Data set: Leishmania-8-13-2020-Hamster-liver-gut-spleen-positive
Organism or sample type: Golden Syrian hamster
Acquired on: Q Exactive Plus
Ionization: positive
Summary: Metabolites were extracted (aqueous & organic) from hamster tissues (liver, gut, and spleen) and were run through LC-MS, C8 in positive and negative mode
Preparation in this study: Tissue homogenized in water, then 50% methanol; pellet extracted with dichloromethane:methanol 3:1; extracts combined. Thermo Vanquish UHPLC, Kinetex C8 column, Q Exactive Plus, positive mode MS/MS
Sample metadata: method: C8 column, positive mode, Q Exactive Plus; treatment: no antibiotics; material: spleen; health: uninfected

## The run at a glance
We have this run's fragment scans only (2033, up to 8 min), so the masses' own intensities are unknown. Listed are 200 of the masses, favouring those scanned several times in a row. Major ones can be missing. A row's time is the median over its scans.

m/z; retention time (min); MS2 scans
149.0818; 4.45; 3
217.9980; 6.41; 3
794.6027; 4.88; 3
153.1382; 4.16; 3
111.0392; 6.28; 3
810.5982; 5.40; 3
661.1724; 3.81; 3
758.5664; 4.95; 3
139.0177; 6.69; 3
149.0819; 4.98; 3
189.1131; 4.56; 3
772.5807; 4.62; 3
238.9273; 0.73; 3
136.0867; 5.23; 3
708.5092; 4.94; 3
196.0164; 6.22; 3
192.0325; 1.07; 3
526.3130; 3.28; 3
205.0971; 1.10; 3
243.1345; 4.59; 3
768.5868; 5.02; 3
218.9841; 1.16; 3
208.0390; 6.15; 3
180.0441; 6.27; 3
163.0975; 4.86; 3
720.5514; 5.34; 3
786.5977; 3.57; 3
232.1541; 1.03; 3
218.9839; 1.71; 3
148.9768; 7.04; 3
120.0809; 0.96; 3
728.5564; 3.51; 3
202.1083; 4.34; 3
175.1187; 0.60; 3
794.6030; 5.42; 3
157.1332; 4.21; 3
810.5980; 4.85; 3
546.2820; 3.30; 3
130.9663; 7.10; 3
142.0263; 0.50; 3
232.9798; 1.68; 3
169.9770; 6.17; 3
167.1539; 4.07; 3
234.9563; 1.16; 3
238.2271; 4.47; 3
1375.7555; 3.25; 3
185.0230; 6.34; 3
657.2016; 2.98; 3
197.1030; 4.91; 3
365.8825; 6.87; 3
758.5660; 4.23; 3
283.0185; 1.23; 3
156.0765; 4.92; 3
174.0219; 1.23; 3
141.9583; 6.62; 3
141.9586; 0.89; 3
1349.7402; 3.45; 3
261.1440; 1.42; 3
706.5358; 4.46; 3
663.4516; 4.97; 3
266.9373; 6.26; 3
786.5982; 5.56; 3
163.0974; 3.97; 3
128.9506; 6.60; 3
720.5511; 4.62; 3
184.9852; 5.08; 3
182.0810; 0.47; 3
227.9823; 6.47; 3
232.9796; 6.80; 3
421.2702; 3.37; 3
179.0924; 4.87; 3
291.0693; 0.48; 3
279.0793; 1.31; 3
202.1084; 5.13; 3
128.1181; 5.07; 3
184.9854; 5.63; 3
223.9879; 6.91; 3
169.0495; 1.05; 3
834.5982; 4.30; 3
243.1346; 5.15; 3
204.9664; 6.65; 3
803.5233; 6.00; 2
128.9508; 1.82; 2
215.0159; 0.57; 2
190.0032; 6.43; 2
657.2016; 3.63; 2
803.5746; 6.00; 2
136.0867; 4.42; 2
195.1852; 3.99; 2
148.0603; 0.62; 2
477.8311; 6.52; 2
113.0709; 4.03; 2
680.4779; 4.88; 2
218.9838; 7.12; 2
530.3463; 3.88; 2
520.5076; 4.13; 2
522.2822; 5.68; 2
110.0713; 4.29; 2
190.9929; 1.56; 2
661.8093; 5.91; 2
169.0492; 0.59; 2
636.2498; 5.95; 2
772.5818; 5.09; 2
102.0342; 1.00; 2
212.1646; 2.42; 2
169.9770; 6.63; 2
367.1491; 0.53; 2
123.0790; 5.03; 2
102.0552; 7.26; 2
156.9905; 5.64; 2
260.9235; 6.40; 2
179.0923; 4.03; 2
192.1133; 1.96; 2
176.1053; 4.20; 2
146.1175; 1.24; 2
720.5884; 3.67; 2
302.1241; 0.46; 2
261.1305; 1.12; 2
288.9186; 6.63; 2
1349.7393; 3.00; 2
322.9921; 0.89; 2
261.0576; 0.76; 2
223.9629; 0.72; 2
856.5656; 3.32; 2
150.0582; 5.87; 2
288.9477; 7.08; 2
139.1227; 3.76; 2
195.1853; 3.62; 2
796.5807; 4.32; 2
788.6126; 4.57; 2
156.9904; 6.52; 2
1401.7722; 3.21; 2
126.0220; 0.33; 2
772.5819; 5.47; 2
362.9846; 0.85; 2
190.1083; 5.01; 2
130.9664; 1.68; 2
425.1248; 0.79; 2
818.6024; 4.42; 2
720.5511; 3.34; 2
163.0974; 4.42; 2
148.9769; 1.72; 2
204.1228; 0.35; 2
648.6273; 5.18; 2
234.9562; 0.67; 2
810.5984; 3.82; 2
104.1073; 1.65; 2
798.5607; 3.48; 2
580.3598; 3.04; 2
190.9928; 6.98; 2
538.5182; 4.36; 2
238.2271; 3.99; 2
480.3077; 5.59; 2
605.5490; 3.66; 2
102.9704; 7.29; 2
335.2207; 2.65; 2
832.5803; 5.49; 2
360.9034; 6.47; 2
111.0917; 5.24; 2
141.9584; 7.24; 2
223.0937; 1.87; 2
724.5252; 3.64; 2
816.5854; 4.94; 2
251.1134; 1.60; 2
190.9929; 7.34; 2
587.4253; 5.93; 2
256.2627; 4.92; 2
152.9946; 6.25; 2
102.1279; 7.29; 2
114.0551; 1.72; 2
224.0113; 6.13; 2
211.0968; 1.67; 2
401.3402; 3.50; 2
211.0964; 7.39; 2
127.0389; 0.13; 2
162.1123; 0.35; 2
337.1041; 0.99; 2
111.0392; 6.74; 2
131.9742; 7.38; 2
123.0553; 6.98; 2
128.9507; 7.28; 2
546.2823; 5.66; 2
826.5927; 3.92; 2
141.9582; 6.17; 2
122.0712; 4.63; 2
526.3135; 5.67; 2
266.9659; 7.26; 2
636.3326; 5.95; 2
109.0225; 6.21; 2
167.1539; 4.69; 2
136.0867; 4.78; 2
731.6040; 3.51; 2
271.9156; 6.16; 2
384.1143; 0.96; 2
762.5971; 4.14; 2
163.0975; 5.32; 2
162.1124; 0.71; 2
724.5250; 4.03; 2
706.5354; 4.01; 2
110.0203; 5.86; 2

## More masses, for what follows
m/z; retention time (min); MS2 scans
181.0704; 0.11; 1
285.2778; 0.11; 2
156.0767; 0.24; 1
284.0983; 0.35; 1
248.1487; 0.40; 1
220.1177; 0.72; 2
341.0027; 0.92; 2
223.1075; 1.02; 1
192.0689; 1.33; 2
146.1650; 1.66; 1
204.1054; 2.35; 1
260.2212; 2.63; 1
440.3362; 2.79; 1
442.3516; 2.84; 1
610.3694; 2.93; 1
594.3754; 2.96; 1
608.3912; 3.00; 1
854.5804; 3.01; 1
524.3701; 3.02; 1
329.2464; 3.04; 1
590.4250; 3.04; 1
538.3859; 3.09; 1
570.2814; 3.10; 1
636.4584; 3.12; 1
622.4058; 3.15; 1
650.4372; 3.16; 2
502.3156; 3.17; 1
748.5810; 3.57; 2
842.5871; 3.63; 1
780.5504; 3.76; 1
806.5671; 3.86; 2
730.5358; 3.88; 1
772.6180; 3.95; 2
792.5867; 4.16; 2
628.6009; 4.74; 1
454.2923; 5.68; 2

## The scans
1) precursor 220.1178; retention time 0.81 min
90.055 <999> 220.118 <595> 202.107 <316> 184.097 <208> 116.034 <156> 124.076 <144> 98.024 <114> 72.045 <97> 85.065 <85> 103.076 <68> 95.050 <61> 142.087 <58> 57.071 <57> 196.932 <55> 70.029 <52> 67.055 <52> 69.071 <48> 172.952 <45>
Putatively pantothenic acid (C9H17NO5, [M+H]+): CC(C)(CO)C(O)C(=O)NCCC(=O)O Regioisomers cannot be ruled out by MS2.
Peaks: 220.118: precursor; 202.107: C9H16NO4+ loss of H2O; 184.097: C9H14NO3+ loss of 2 H2O; 142.087: C7H12NO2+ loss of C2H6O3; 124.076: C7H10NO+; 116.034: C4H6NO3+ from *C(=O)NCCC(=O)O; 103.076: C5H11O2+ from *C(O)C(C)(C)CO; 98.024: C4H4NO2+; 95.050: C6H7O+; 90.055: C3H8NO2+; 85.065: C5H9O+; 72.045: C3H6NO+; 70.029: C3H4NO+; 69.071: C5H9+; 67.055: C5H7+; 57.071: C4H9+

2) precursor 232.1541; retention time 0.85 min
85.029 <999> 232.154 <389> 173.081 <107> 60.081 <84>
C11H22NO4, seen as [M]+: CAR 4:0.
Peaks: 232.154: precursor; 173.081: C8H13O4+ loss of C3H9N; 85.029: C4H5O2+; 60.081: C3H10N+

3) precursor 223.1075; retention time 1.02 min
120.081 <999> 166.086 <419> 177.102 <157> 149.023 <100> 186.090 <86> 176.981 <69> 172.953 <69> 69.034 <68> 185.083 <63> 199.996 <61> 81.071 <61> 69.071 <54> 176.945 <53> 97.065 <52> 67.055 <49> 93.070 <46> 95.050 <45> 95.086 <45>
[M+H]+ of C11H14N2O3; probably Glycyl-phenylalanine, NCC(=O)NC(Cc1ccccc1)C(=O)O or a near isomer. Confidence 0.85. Likely class: Carboxylic acids and derivatives.
Peaks: 177.102: C10H13N2O+ loss of CH2O2; 166.086: C9H12NO2+ loss of C2H3NO; 149.023: C8H5O3+ loss of C3H10N2; 120.081: C8H10N+; 97.065: C6H9O+; 95.086: C7H11+; 95.050: C6H7O+; 93.070: C7H9+; 81.071: C6H9+; 69.071: C5H9+; 69.034: C4H5O+; 67.055: C5H7+

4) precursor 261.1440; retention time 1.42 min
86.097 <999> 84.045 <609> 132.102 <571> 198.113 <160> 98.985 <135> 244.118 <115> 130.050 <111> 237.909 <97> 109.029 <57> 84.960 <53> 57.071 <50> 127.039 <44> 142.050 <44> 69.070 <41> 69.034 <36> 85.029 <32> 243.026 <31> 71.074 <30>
[M+H]+ of gamma-Glutamylleucine (C11H20N2O5); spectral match. CC(C)CC(NC(=O)CCC(N)C(=O)O)C(=O)O No standard was run, so an isomer is possible.
Peaks: 244.118: C11H18NO5+ loss of NH3; 198.113: C10H16NO3+ loss of CH5NO2; 142.050: C6H8NO3+; 132.102: C6H14NO2+; 130.050: C5H8NO3+; 86.097: C5H12N+; 84.045: C4H6NO+

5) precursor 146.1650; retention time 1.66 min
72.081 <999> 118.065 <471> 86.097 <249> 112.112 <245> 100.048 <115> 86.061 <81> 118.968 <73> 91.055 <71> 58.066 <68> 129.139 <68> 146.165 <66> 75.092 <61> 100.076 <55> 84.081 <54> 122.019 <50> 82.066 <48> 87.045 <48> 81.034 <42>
[M+H]+ of C7H19N3: spermidine, NCCCCNCCCN. Confidence 0.92.
Structure candidates for C7H19N3 [M+H]+, most likely first: spermidine, NCCCCNCCCN (92%); not listed (8%)
Peaks: 146.165: precursor; 129.139: C7H17N2+ loss of NH3; 86.097: C5H12N+ loss of C2H8N2; 75.092: C3H11N2+ loss of C4H9N; 72.081: C4H10N+ from *CCCCN; 58.066: C3H8N+ loss of C4H12N2

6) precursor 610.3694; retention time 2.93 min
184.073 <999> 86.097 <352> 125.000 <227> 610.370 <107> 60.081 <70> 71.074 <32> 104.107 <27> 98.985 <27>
A weak lead: PC 21:1;O2, C29H56NO10P, [M+H]+. Confidence 0.97.
Peaks: 610.370: precursor; 184.073: C5H15NO4P+; 125.000: C2H6O4P+; 86.097: C5H12N+; 60.081: C3H10N+

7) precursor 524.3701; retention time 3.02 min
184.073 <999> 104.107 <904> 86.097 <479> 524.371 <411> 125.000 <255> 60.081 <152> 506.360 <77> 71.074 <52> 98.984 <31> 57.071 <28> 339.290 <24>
[M+H]+ of LPC 18:0, C26H54NO7P (rule-based lipid annotation). The spectrum gives chain length, not branching or attachment site.
Peaks: 524.371: precursor; 506.360: C26H53NO6P+ loss of H2O; 184.073: C5H15NO4P+; 125.000: C2H6O4P+; 104.107: C5H14NO+; 86.097: C5H12N+; 60.081: C3H10N+

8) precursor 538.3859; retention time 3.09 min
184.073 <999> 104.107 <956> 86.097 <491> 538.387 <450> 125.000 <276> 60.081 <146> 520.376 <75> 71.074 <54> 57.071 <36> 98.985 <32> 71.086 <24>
Fragments are those of a lysophosphatidylcholine. Mass fits LPC 19:0, C27H56NO7P, as [M+H]+. The spectrum gives chain length, not branching or attachment site.
Peaks: 538.387: precursor; 520.376: C27H55NO6P+ loss of H2O; 184.073: C5H15NO4P+; 125.000: C2H6O4P+; 104.107: C5H14NO+; 86.097: C5H12N+; 60.081: C3H10N+

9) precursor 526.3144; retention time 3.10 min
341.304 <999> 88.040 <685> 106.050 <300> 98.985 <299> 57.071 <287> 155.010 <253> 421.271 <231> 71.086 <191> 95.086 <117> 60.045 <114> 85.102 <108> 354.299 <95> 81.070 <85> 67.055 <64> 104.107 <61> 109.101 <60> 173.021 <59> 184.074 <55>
Lipid LPS 18:0 (C24H48NO9P, [M+H]+); chains and positions are not fixed. Confidence 0.95.
Peaks: 421.271: C21H42O6P+; 341.304: C21H41O3+; 184.074: C5H15NO4P+; 173.021: C3H10O6P+; 155.010: C3H8O5P+; 109.101: C8H13+; 106.050: C3H8NO3+; 104.107: C5H14NO+; 98.985: H4O4P+; 95.086: C7H11+; 88.040: C3H6NO2+; 85.102: C6H13+; 81.070: C6H9+; 71.086: C5H11+; 67.055: C5H7+; 60.045: C2H6NO+; 57.071: C4H9+

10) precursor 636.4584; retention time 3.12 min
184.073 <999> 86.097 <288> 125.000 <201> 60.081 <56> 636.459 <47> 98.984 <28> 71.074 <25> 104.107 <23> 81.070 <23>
Lipid: PC 25:0 (C33H66NO8P, [M+H]+).
Peaks: 636.459: precursor; 184.073: C5H15NO4P+; 125.000: C2H6O4P+; 86.097: C5H12N+; 60.081: C3H10N+

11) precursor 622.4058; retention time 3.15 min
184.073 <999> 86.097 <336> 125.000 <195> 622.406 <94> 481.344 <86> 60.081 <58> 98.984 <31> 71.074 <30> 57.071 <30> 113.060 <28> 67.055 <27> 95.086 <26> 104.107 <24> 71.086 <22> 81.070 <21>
Likely the lipid PC 23:1;O (C31H60NO9P, [M+H]+). Confidence 0.80.
Peaks: 622.406: precursor; 481.344: C28H50O4P+; 184.073: C5H15NO4P+; 125.000: C2H6O4P+; 86.097: C5H12N+; 60.081: C3H10N+

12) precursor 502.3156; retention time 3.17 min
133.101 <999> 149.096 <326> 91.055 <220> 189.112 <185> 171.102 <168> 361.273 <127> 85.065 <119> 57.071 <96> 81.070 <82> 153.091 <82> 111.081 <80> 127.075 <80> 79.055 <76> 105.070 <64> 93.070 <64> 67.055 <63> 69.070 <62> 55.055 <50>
Likely CCCc1ccc(C2OC(C(O)CO)C3OC(c4ccc(CCC)cc4)OC(CCC)C3O2)cc1 (C29H40O6, [M+NH4]+). Confidence 0.80.
Structure candidates for C29H40O6 [M+NH4]+, most likely first: CCCc1ccc(C2OC(C(O)CO)C3OC(c4ccc(CCC)cc4)OC(CCC)C3O2)cc1 (80%); not listed (20%)
Peaks: 361.273: C23H37O3+; 189.112: C9H17O4+; 171.102: C9H15O3+; 153.091: C9H13O2+; 149.096: C10H13O+; 133.101: C10H13+; 127.075: C7H11O2+; 111.081: C7H11O+; 105.070: C8H9+; 93.070: C7H9+; 91.055: C7H7+ benzyl/tropylium; 85.065: C5H9O+; 81.070: C6H9+; 79.055: C6H7+; 69.070: C5H9+; 67.055: C5H7+; 57.071: C4H9+; 55.055: C4H7+

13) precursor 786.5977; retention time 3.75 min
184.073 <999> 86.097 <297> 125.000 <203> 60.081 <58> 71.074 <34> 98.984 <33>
Fragments are those of a phosphatidylcholine. Mass fits PC 36:2, C44H84NO8P, as [M+H]+.
Peaks: 184.073: C5H15NO4P+; 125.000: C2H6O4P+; 86.097: C5H12N+; 60.081: C3H10N+

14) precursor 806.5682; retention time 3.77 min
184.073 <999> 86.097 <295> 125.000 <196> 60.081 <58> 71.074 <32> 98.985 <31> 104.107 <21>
Level 3: PC 38:6 | C46H80NO8P | [M+H]+.
Peaks: 184.073: C5H15NO4P+; 125.000: C2H6O4P+; 86.097: C5H12N+; 60.081: C3H10N+

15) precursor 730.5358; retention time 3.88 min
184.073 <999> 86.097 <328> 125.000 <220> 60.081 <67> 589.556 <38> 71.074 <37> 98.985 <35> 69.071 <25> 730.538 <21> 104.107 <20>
Lipid: PC 32:2 (C40H76NO8P, [M+H]+).
Peaks: 730.538: precursor; 184.073: C5H15NO4P+; 125.000: C2H6O4P+; 86.097: C5H12N+; 60.081: C3H10N+

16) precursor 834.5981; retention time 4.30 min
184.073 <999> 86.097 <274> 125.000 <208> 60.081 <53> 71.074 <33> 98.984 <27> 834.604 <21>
PC 40:6, C48H84NO8P, [M+H]+; phosphatidylcholine by its class-specific fragments. Sum composition; the individual chains are not resolved.
Peaks: 834.604: precursor; 184.073: C5H15NO4P+; 125.000: C2H6O4P+; 86.097: C5H12N+; 60.081: C3H10N+

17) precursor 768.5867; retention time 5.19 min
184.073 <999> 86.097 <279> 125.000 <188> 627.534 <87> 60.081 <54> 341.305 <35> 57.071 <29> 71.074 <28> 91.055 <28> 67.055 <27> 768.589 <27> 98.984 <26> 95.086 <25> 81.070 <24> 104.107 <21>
Level 3: PC O-36:4 | C44H82NO7P | [M+H]+. Only the total of carbons and double bonds is known.
Peaks: 768.589: precursor; 627.534: C41H71O4+; 184.073: C5H15NO4P+; 125.000: C2H6O4P+; 86.097: C5H12N+; 60.081: C3H10N+

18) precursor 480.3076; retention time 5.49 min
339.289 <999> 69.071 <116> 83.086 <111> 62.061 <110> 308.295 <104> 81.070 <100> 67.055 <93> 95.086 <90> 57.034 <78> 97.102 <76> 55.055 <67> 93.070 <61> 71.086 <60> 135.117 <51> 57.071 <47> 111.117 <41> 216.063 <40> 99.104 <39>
[M+H]+ of LPE 18:1, C23H46NO7P (rule-based lipid annotation). Double-bond position and branching are not determined.
Peaks: 339.289: C21H39O3+; 308.295: C20H38NO+; 135.117: C10H15+; 111.117: C8H15+; 97.102: C7H13+; 95.086: C7H11+; 93.070: C7H9+; 83.086: C6H11+; 81.070: C6H9+; 71.086: C5H11+; 69.071: C5H9+; 67.055: C5H7+; 62.061: C2H8NO+; 57.071: C4H9+; 57.034: C3H5O+; 55.055: C4H7+

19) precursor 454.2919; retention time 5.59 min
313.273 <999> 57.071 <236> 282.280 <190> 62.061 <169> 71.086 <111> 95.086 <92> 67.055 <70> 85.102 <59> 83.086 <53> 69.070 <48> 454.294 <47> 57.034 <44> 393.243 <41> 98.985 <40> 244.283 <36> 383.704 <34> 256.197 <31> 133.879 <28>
Lipid: LPE 16:0 (C21H44NO7P, [M+H]+).
Peaks: 454.294: precursor; 393.243: C19H38O6P+ loss of C2H7NO; 313.273: C19H37O3+; 282.280: C18H36NO+; 98.985: H4O4P+; 95.086: C7H11+; 85.102: C6H13+; 83.086: C6H11+; 71.086: C5H11+; 69.070: C5H9+; 67.055: C5H7+; 62.061: C2H8NO+; 57.071: C4H9+; 57.034: C3H5O+

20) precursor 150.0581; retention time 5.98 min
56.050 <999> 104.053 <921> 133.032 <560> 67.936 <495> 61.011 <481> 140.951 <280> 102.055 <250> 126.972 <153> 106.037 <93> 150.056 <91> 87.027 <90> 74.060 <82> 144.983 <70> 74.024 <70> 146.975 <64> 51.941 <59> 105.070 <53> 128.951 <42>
[M+H]+ of C5H11NO2S. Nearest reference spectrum Methionine, CSCCC(N)C(=O)O; the fit is partial, so an isomer is as likely.
Peaks: 133.032: C5H9O2S+ loss of NH3; 104.053: C4H10NS+ loss of CH2O2; 102.055: C4H8NO2+ loss of CH4S; 87.027: C4H7S+ loss of CH5NO2; 74.060: C3H8NO+ loss of C2H4OS; 74.024: C2H4NO2+ loss of C3H8S; 61.011: C2H5S+ loss of C3H7NO2; 56.050: C3H6N+ loss of C2H6O2S

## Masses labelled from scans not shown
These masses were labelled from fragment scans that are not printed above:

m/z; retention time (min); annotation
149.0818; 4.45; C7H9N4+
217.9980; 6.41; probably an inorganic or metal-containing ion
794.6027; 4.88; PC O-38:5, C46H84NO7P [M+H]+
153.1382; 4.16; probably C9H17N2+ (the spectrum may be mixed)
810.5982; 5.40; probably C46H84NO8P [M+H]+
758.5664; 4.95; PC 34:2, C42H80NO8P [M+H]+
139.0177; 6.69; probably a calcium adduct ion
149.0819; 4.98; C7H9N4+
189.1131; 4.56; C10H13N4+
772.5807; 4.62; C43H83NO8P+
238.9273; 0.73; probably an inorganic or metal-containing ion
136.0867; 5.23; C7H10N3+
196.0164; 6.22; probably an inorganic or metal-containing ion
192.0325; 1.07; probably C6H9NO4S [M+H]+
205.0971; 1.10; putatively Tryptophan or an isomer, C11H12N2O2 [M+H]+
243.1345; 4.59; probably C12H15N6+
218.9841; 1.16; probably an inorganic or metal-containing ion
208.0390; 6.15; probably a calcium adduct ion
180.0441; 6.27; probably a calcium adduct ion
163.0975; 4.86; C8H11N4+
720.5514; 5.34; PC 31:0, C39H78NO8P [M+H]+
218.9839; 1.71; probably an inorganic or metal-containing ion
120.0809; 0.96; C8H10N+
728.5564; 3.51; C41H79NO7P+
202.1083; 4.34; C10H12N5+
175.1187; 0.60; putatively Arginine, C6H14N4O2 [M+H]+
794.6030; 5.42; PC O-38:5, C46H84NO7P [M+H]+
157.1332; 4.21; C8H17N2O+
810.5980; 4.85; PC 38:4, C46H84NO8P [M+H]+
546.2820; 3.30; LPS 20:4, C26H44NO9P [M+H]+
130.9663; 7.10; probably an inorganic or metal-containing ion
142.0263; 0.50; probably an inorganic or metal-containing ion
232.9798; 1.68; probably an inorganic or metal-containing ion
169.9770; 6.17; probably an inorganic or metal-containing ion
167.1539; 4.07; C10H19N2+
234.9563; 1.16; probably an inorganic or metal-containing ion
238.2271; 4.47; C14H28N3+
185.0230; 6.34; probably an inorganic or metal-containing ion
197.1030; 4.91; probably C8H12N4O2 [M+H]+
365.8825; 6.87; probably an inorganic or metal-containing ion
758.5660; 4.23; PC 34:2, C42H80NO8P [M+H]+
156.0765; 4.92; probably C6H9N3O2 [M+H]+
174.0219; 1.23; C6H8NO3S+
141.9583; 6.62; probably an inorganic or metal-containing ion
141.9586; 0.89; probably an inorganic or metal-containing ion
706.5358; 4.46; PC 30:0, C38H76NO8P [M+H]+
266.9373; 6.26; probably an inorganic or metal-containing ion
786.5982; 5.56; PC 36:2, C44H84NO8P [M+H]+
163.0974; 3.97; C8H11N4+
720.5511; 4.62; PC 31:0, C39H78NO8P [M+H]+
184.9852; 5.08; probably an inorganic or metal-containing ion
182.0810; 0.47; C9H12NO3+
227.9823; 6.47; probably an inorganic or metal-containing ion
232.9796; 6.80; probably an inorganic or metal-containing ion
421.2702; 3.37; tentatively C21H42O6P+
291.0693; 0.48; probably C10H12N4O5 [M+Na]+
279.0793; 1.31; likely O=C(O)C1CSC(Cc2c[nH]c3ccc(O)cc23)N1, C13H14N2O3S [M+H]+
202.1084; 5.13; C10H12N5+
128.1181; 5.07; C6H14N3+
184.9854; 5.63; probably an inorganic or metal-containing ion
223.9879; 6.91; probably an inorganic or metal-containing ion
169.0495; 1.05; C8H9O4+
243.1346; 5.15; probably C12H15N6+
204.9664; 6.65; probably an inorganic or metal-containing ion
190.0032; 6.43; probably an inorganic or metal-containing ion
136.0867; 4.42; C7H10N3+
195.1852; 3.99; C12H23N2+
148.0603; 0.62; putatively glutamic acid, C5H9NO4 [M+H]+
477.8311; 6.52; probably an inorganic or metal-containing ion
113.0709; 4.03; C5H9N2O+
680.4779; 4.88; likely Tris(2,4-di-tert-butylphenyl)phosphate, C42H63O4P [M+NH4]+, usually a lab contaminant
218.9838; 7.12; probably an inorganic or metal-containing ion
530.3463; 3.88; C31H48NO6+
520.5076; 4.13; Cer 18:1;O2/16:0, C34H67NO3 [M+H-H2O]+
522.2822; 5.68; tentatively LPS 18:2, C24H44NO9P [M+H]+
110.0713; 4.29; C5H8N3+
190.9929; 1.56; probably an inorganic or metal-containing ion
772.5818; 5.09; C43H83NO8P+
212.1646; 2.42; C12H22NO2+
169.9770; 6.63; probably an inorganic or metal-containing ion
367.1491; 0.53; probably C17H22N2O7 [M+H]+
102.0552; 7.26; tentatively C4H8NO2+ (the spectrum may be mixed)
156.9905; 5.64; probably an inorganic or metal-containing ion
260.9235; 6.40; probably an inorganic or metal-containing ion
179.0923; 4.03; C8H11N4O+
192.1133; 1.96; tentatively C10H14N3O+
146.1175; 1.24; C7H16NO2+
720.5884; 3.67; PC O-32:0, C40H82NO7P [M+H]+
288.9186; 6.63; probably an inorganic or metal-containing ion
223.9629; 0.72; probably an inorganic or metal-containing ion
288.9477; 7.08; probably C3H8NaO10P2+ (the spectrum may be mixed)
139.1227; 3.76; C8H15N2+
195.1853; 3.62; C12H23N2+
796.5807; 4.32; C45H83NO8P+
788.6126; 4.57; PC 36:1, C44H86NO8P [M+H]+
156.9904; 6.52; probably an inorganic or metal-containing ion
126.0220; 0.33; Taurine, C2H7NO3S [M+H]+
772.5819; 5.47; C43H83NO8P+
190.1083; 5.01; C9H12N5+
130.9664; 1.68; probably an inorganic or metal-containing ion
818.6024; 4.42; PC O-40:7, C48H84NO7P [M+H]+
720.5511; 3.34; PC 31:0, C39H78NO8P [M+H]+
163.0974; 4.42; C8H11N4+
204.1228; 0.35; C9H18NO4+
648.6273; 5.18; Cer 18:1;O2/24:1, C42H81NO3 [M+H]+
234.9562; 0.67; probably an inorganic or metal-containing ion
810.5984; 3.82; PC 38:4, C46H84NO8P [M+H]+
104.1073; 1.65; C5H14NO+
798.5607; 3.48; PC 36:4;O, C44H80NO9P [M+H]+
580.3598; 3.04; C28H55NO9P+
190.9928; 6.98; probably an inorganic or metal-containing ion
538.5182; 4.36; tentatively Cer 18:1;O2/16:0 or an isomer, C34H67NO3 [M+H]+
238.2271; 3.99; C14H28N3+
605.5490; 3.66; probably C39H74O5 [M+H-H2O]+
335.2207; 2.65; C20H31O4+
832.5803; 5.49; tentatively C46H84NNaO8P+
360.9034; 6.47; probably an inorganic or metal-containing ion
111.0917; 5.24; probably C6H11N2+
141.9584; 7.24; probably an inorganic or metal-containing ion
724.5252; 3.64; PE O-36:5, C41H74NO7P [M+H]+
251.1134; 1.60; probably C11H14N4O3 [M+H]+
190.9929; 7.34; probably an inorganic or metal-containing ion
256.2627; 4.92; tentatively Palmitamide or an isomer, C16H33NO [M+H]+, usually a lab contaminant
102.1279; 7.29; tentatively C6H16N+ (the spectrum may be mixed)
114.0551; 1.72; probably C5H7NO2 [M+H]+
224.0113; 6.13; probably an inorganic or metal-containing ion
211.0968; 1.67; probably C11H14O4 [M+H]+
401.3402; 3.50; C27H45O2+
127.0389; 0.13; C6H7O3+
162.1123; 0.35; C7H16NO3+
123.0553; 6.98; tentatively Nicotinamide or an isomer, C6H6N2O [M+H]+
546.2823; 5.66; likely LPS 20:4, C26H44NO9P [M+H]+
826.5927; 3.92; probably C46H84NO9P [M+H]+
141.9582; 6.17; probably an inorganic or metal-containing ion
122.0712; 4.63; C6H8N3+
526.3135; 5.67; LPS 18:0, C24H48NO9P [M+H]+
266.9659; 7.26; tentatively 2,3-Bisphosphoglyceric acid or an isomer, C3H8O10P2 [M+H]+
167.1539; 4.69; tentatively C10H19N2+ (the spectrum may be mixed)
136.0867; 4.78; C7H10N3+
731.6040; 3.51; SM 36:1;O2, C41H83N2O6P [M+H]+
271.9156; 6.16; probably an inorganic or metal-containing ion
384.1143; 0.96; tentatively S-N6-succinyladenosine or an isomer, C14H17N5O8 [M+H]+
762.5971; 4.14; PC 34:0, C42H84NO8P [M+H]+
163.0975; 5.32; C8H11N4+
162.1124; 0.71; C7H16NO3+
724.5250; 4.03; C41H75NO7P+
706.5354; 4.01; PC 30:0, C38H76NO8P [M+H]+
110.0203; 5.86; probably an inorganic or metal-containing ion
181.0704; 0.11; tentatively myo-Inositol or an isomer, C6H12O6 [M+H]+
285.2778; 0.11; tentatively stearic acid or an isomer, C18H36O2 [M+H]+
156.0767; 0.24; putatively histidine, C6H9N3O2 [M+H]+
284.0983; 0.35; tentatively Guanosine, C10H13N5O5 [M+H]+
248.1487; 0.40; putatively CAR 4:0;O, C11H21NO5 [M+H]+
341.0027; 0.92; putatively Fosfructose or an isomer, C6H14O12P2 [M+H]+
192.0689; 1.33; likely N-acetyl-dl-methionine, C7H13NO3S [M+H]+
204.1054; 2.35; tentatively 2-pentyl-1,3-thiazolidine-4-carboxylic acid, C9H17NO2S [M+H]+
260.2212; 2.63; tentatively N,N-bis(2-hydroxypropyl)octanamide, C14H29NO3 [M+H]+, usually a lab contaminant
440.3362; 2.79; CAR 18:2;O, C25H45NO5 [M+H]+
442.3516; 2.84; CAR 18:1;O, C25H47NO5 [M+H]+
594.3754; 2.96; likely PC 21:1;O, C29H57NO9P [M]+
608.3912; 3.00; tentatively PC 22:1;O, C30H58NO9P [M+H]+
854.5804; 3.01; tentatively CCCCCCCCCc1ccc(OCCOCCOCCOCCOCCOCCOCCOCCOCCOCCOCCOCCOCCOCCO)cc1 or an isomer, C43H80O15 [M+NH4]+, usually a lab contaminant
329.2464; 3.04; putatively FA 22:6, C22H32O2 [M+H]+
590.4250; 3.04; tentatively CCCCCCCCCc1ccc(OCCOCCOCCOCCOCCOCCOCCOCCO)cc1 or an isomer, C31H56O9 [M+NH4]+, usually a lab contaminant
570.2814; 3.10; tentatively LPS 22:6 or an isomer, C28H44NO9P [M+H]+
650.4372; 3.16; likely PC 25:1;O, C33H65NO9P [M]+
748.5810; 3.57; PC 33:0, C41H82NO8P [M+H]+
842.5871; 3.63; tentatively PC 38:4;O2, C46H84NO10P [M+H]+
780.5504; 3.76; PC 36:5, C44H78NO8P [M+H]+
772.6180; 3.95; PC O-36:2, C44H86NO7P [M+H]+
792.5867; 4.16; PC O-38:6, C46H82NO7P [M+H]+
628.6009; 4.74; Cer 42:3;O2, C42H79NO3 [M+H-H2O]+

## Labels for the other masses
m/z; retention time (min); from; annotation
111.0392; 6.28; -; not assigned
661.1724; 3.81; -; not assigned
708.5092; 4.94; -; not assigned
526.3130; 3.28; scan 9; LPS 18:0, C24H48NO9P [M+H]+
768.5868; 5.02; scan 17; PC O-36:4, C44H82NO7P [M+H]+
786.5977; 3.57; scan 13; PC 36:2, C44H84NO8P [M+H]+
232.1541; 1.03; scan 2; putatively CAR 4:0, C11H22NO4 [M]+
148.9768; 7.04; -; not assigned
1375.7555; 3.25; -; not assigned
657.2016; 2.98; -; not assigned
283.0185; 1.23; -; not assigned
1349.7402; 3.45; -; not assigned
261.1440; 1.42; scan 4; putatively gamma-Glutamylleucine or an isomer, C11H20N2O5 [M+H]+
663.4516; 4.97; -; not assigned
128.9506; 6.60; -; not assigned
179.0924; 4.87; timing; probably [M+H-H2O]+ of the molecule that gives 197.1030 (C8H12N4O2)
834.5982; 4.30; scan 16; PC 40:6, C48H84NO8P [M+H]+
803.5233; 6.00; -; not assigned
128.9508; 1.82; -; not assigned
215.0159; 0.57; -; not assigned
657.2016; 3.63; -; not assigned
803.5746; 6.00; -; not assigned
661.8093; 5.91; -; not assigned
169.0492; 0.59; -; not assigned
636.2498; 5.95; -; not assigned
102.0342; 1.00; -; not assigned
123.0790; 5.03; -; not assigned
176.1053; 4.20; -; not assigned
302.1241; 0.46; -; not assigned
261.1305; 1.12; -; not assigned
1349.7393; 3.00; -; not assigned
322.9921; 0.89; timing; probably [M+H-H2O]+ of the molecule that gives 341.0027 (putatively Fosfructose or an isomer)
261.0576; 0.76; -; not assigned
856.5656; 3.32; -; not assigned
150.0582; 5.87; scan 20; tentatively Methionine or an isomer, C5H11NO2S [M+H]+
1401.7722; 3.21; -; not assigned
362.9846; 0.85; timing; probably [M+Na]+ of the molecule that gives 341.0027 (putatively Fosfructose or an isomer)
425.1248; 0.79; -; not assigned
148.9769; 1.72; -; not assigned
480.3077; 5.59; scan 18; LPE 18:1, C23H46NO7P [M+H]+
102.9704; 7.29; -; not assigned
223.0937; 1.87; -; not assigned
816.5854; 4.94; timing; probably [M+Na]+ of the molecule that gives 794.6027 (PC O-38:5)
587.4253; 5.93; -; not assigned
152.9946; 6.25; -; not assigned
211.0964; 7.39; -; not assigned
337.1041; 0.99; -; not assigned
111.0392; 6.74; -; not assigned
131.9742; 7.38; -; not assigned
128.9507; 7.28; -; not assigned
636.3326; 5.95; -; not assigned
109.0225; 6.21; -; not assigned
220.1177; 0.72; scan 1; putatively pantothenic acid, C9H17NO5 [M+H]+
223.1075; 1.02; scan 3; likely Glycyl-phenylalanine or an isomer, C11H14N2O3 [M+H]+
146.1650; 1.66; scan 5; spermidine, C7H19N3 [M+H]+
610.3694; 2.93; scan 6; tentatively PC 21:1;O2, C29H56NO10P [M+H]+
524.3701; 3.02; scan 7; LPC 18:0, C26H54NO7P [M+H]+
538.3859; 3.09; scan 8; LPC 19:0, C27H56NO7P [M+H]+
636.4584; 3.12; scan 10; PC 25:0, C33H66NO8P [M+H]+
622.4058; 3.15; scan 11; likely PC 23:1;O, C31H60NO9P [M+H]+
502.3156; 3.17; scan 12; likely CCCc1ccc(C2OC(C(O)CO)C3OC(c4ccc(CCC)cc4)OC(CCC)C3O2)cc1, C29H40O6 [M+NH4]+
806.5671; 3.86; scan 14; PC 38:6, C46H80NO8P [M+H]+
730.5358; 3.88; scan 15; PC 32:2, C40H76NO8P [M+H]+
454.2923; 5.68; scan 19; LPE 16:0, C21H44NO7P [M+H]+

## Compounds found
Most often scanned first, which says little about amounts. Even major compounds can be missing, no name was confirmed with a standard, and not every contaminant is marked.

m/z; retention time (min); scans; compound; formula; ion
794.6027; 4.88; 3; PC O-38:5; C46H84NO7P; [M+H]+
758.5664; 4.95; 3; PC 34:2; C42H80NO8P; [M+H]+
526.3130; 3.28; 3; LPS 18:0; C24H48NO9P; [M+H]+
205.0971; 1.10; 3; putatively Tryptophan or an isomer; C11H12N2O2; [M+H]+
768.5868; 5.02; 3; PC O-36:4; C44H82NO7P; [M+H]+
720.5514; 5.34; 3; PC 31:0; C39H78NO8P; [M+H]+
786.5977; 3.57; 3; PC 36:2; C44H84NO8P; [M+H]+
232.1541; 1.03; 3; putatively CAR 4:0; C11H22NO4; [M]+
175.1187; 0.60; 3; putatively Arginine; C6H14N4O2; [M+H]+
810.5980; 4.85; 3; PC 38:4; C46H84NO8P; [M+H]+
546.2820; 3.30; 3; LPS 20:4; C26H44NO9P; [M+H]+
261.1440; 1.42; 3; putatively gamma-Glutamylleucine or an isomer; C11H20N2O5; [M+H]+
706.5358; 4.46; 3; PC 30:0; C38H76NO8P; [M+H]+
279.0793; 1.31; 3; likely O=C(O)C1CSC(Cc2c[nH]c3ccc(O)cc23)N1; C13H14N2O3S; [M+H]+
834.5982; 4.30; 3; PC 40:6; C48H84NO8P; [M+H]+
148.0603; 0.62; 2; putatively glutamic acid; C5H9NO4; [M+H]+
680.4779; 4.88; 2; likely Tris(2,4-di-tert-butylphenyl)phosphate, usually a lab contaminant; C42H63O4P; [M+NH4]+
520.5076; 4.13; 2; Cer 18:1;O2/16:0; C34H67NO3; [M+H-H2O]+
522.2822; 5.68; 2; tentatively LPS 18:2; C24H44NO9P; [M+H]+
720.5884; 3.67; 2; PC O-32:0; C40H82NO7P; [M+H]+
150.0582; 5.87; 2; tentatively Methionine or an isomer; C5H11NO2S; [M+H]+
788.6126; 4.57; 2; PC 36:1; C44H86NO8P; [M+H]+
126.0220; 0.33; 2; Taurine; C2H7NO3S; [M+H]+
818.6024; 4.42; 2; PC O-40:7; C48H84NO7P; [M+H]+
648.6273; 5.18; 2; Cer 18:1;O2/24:1; C42H81NO3; [M+H]+
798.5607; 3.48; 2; PC 36:4;O; C44H80NO9P; [M+H]+
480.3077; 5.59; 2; LPE 18:1; C23H46NO7P; [M+H]+
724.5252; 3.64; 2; PE O-36:5; C41H74NO7P; [M+H]+
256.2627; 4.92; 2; tentatively Palmitamide or an isomer, usually a lab contaminant; C16H33NO; [M+H]+
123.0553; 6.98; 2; tentatively Nicotinamide or an isomer; C6H6N2O; [M+H]+
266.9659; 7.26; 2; tentatively 2,3-Bisphosphoglyceric acid or an isomer; C3H8O10P2; [M+H]+
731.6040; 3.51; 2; SM 36:1;O2; C41H83N2O6P; [M+H]+
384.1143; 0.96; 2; tentatively S-N6-succinyladenosine or an isomer; C14H17N5O8; [M+H]+
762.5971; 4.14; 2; PC 34:0; C42H84NO8P; [M+H]+
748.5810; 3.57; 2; PC 33:0; C41H82NO8P; [M+H]+
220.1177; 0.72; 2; putatively pantothenic acid; C9H17NO5; [M+H]+
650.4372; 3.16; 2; likely PC 25:1;O; C33H65NO9P; [M]+
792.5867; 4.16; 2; PC O-38:6; C46H82NO7P; [M+H]+
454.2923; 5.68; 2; LPE 16:0; C21H44NO7P; [M+H]+
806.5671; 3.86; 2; PC 38:6; C46H80NO8P; [M+H]+
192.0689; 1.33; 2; likely N-acetyl-dl-methionine; C7H13NO3S; [M+H]+
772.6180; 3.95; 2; PC O-36:2; C44H86NO7P; [M+H]+
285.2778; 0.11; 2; tentatively stearic acid or an isomer; C18H36O2; [M+H]+
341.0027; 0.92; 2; putatively Fosfructose or an isomer; C6H14O12P2; [M+H]+
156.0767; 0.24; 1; putatively histidine; C6H9N3O2; [M+H]+
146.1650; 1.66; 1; spermidine; C7H19N3; [M+H]+
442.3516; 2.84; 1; CAR 18:1;O; C25H47NO5; [M+H]+
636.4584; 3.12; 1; PC 25:0; C33H66NO8P; [M+H]+
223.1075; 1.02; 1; likely Glycyl-phenylalanine or an isomer; C11H14N2O3; [M+H]+
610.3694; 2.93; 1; tentatively PC 21:1;O2; C29H56NO10P; [M+H]+
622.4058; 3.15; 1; likely PC 23:1;O; C31H60NO9P; [M+H]+
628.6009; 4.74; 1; Cer 42:3;O2; C42H79NO3; [M+H-H2O]+
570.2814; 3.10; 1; tentatively LPS 22:6 or an isomer; C28H44NO9P; [M+H]+
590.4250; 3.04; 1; tentatively CCCCCCCCCc1ccc(OCCOCCOCCOCCOCCOCCOCCOCCO)cc1 or an isomer, usually a lab contaminant; C31H56O9; [M+NH4]+
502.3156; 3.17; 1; likely CCCc1ccc(C2OC(C(O)CO)C3OC(c4ccc(CCC)cc4)OC(CCC)C3O2)cc1; C29H40O6; [M+NH4]+
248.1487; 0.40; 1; putatively CAR 4:0;O; C11H21NO5; [M+H]+
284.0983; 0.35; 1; tentatively Guanosine; C10H13N5O5; [M+H]+
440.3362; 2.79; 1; CAR 18:2;O; C25H45NO5; [M+H]+
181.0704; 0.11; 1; tentatively myo-Inositol or an isomer; C6H12O6; [M+H]+
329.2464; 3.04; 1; putatively FA 22:6; C22H32O2; [M+H]+
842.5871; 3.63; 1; tentatively PC 38:4;O2; C46H84NO10P; [M+H]+
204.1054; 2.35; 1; tentatively 2-pentyl-1,3-thiazolidine-4-carboxylic acid; C9H17NO2S; [M+H]+
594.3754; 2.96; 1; likely PC 21:1;O; C29H57NO9P; [M]+
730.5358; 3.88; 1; PC 32:2; C40H76NO8P; [M+H]+
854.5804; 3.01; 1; tentatively CCCCCCCCCc1ccc(OCCOCCOCCOCCOCCOCCOCCOCCOCCOCCOCCOCCOCCOCCO)cc1 or an isomer, usually a lab contaminant; C43H80O15; [M+NH4]+
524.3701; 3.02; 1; LPC 18:0; C26H54NO7P; [M+H]+
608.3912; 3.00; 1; tentatively PC 22:1;O; C30H58NO9P; [M+H]+
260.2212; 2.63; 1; tentatively N,N-bis(2-hydroxypropyl)octanamide, usually a lab contaminant; C14H29NO3; [M+H]+
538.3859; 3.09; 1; LPC 19:0; C27H56NO7P; [M+H]+
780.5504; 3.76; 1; PC 36:5; C44H78NO8P; [M+H]+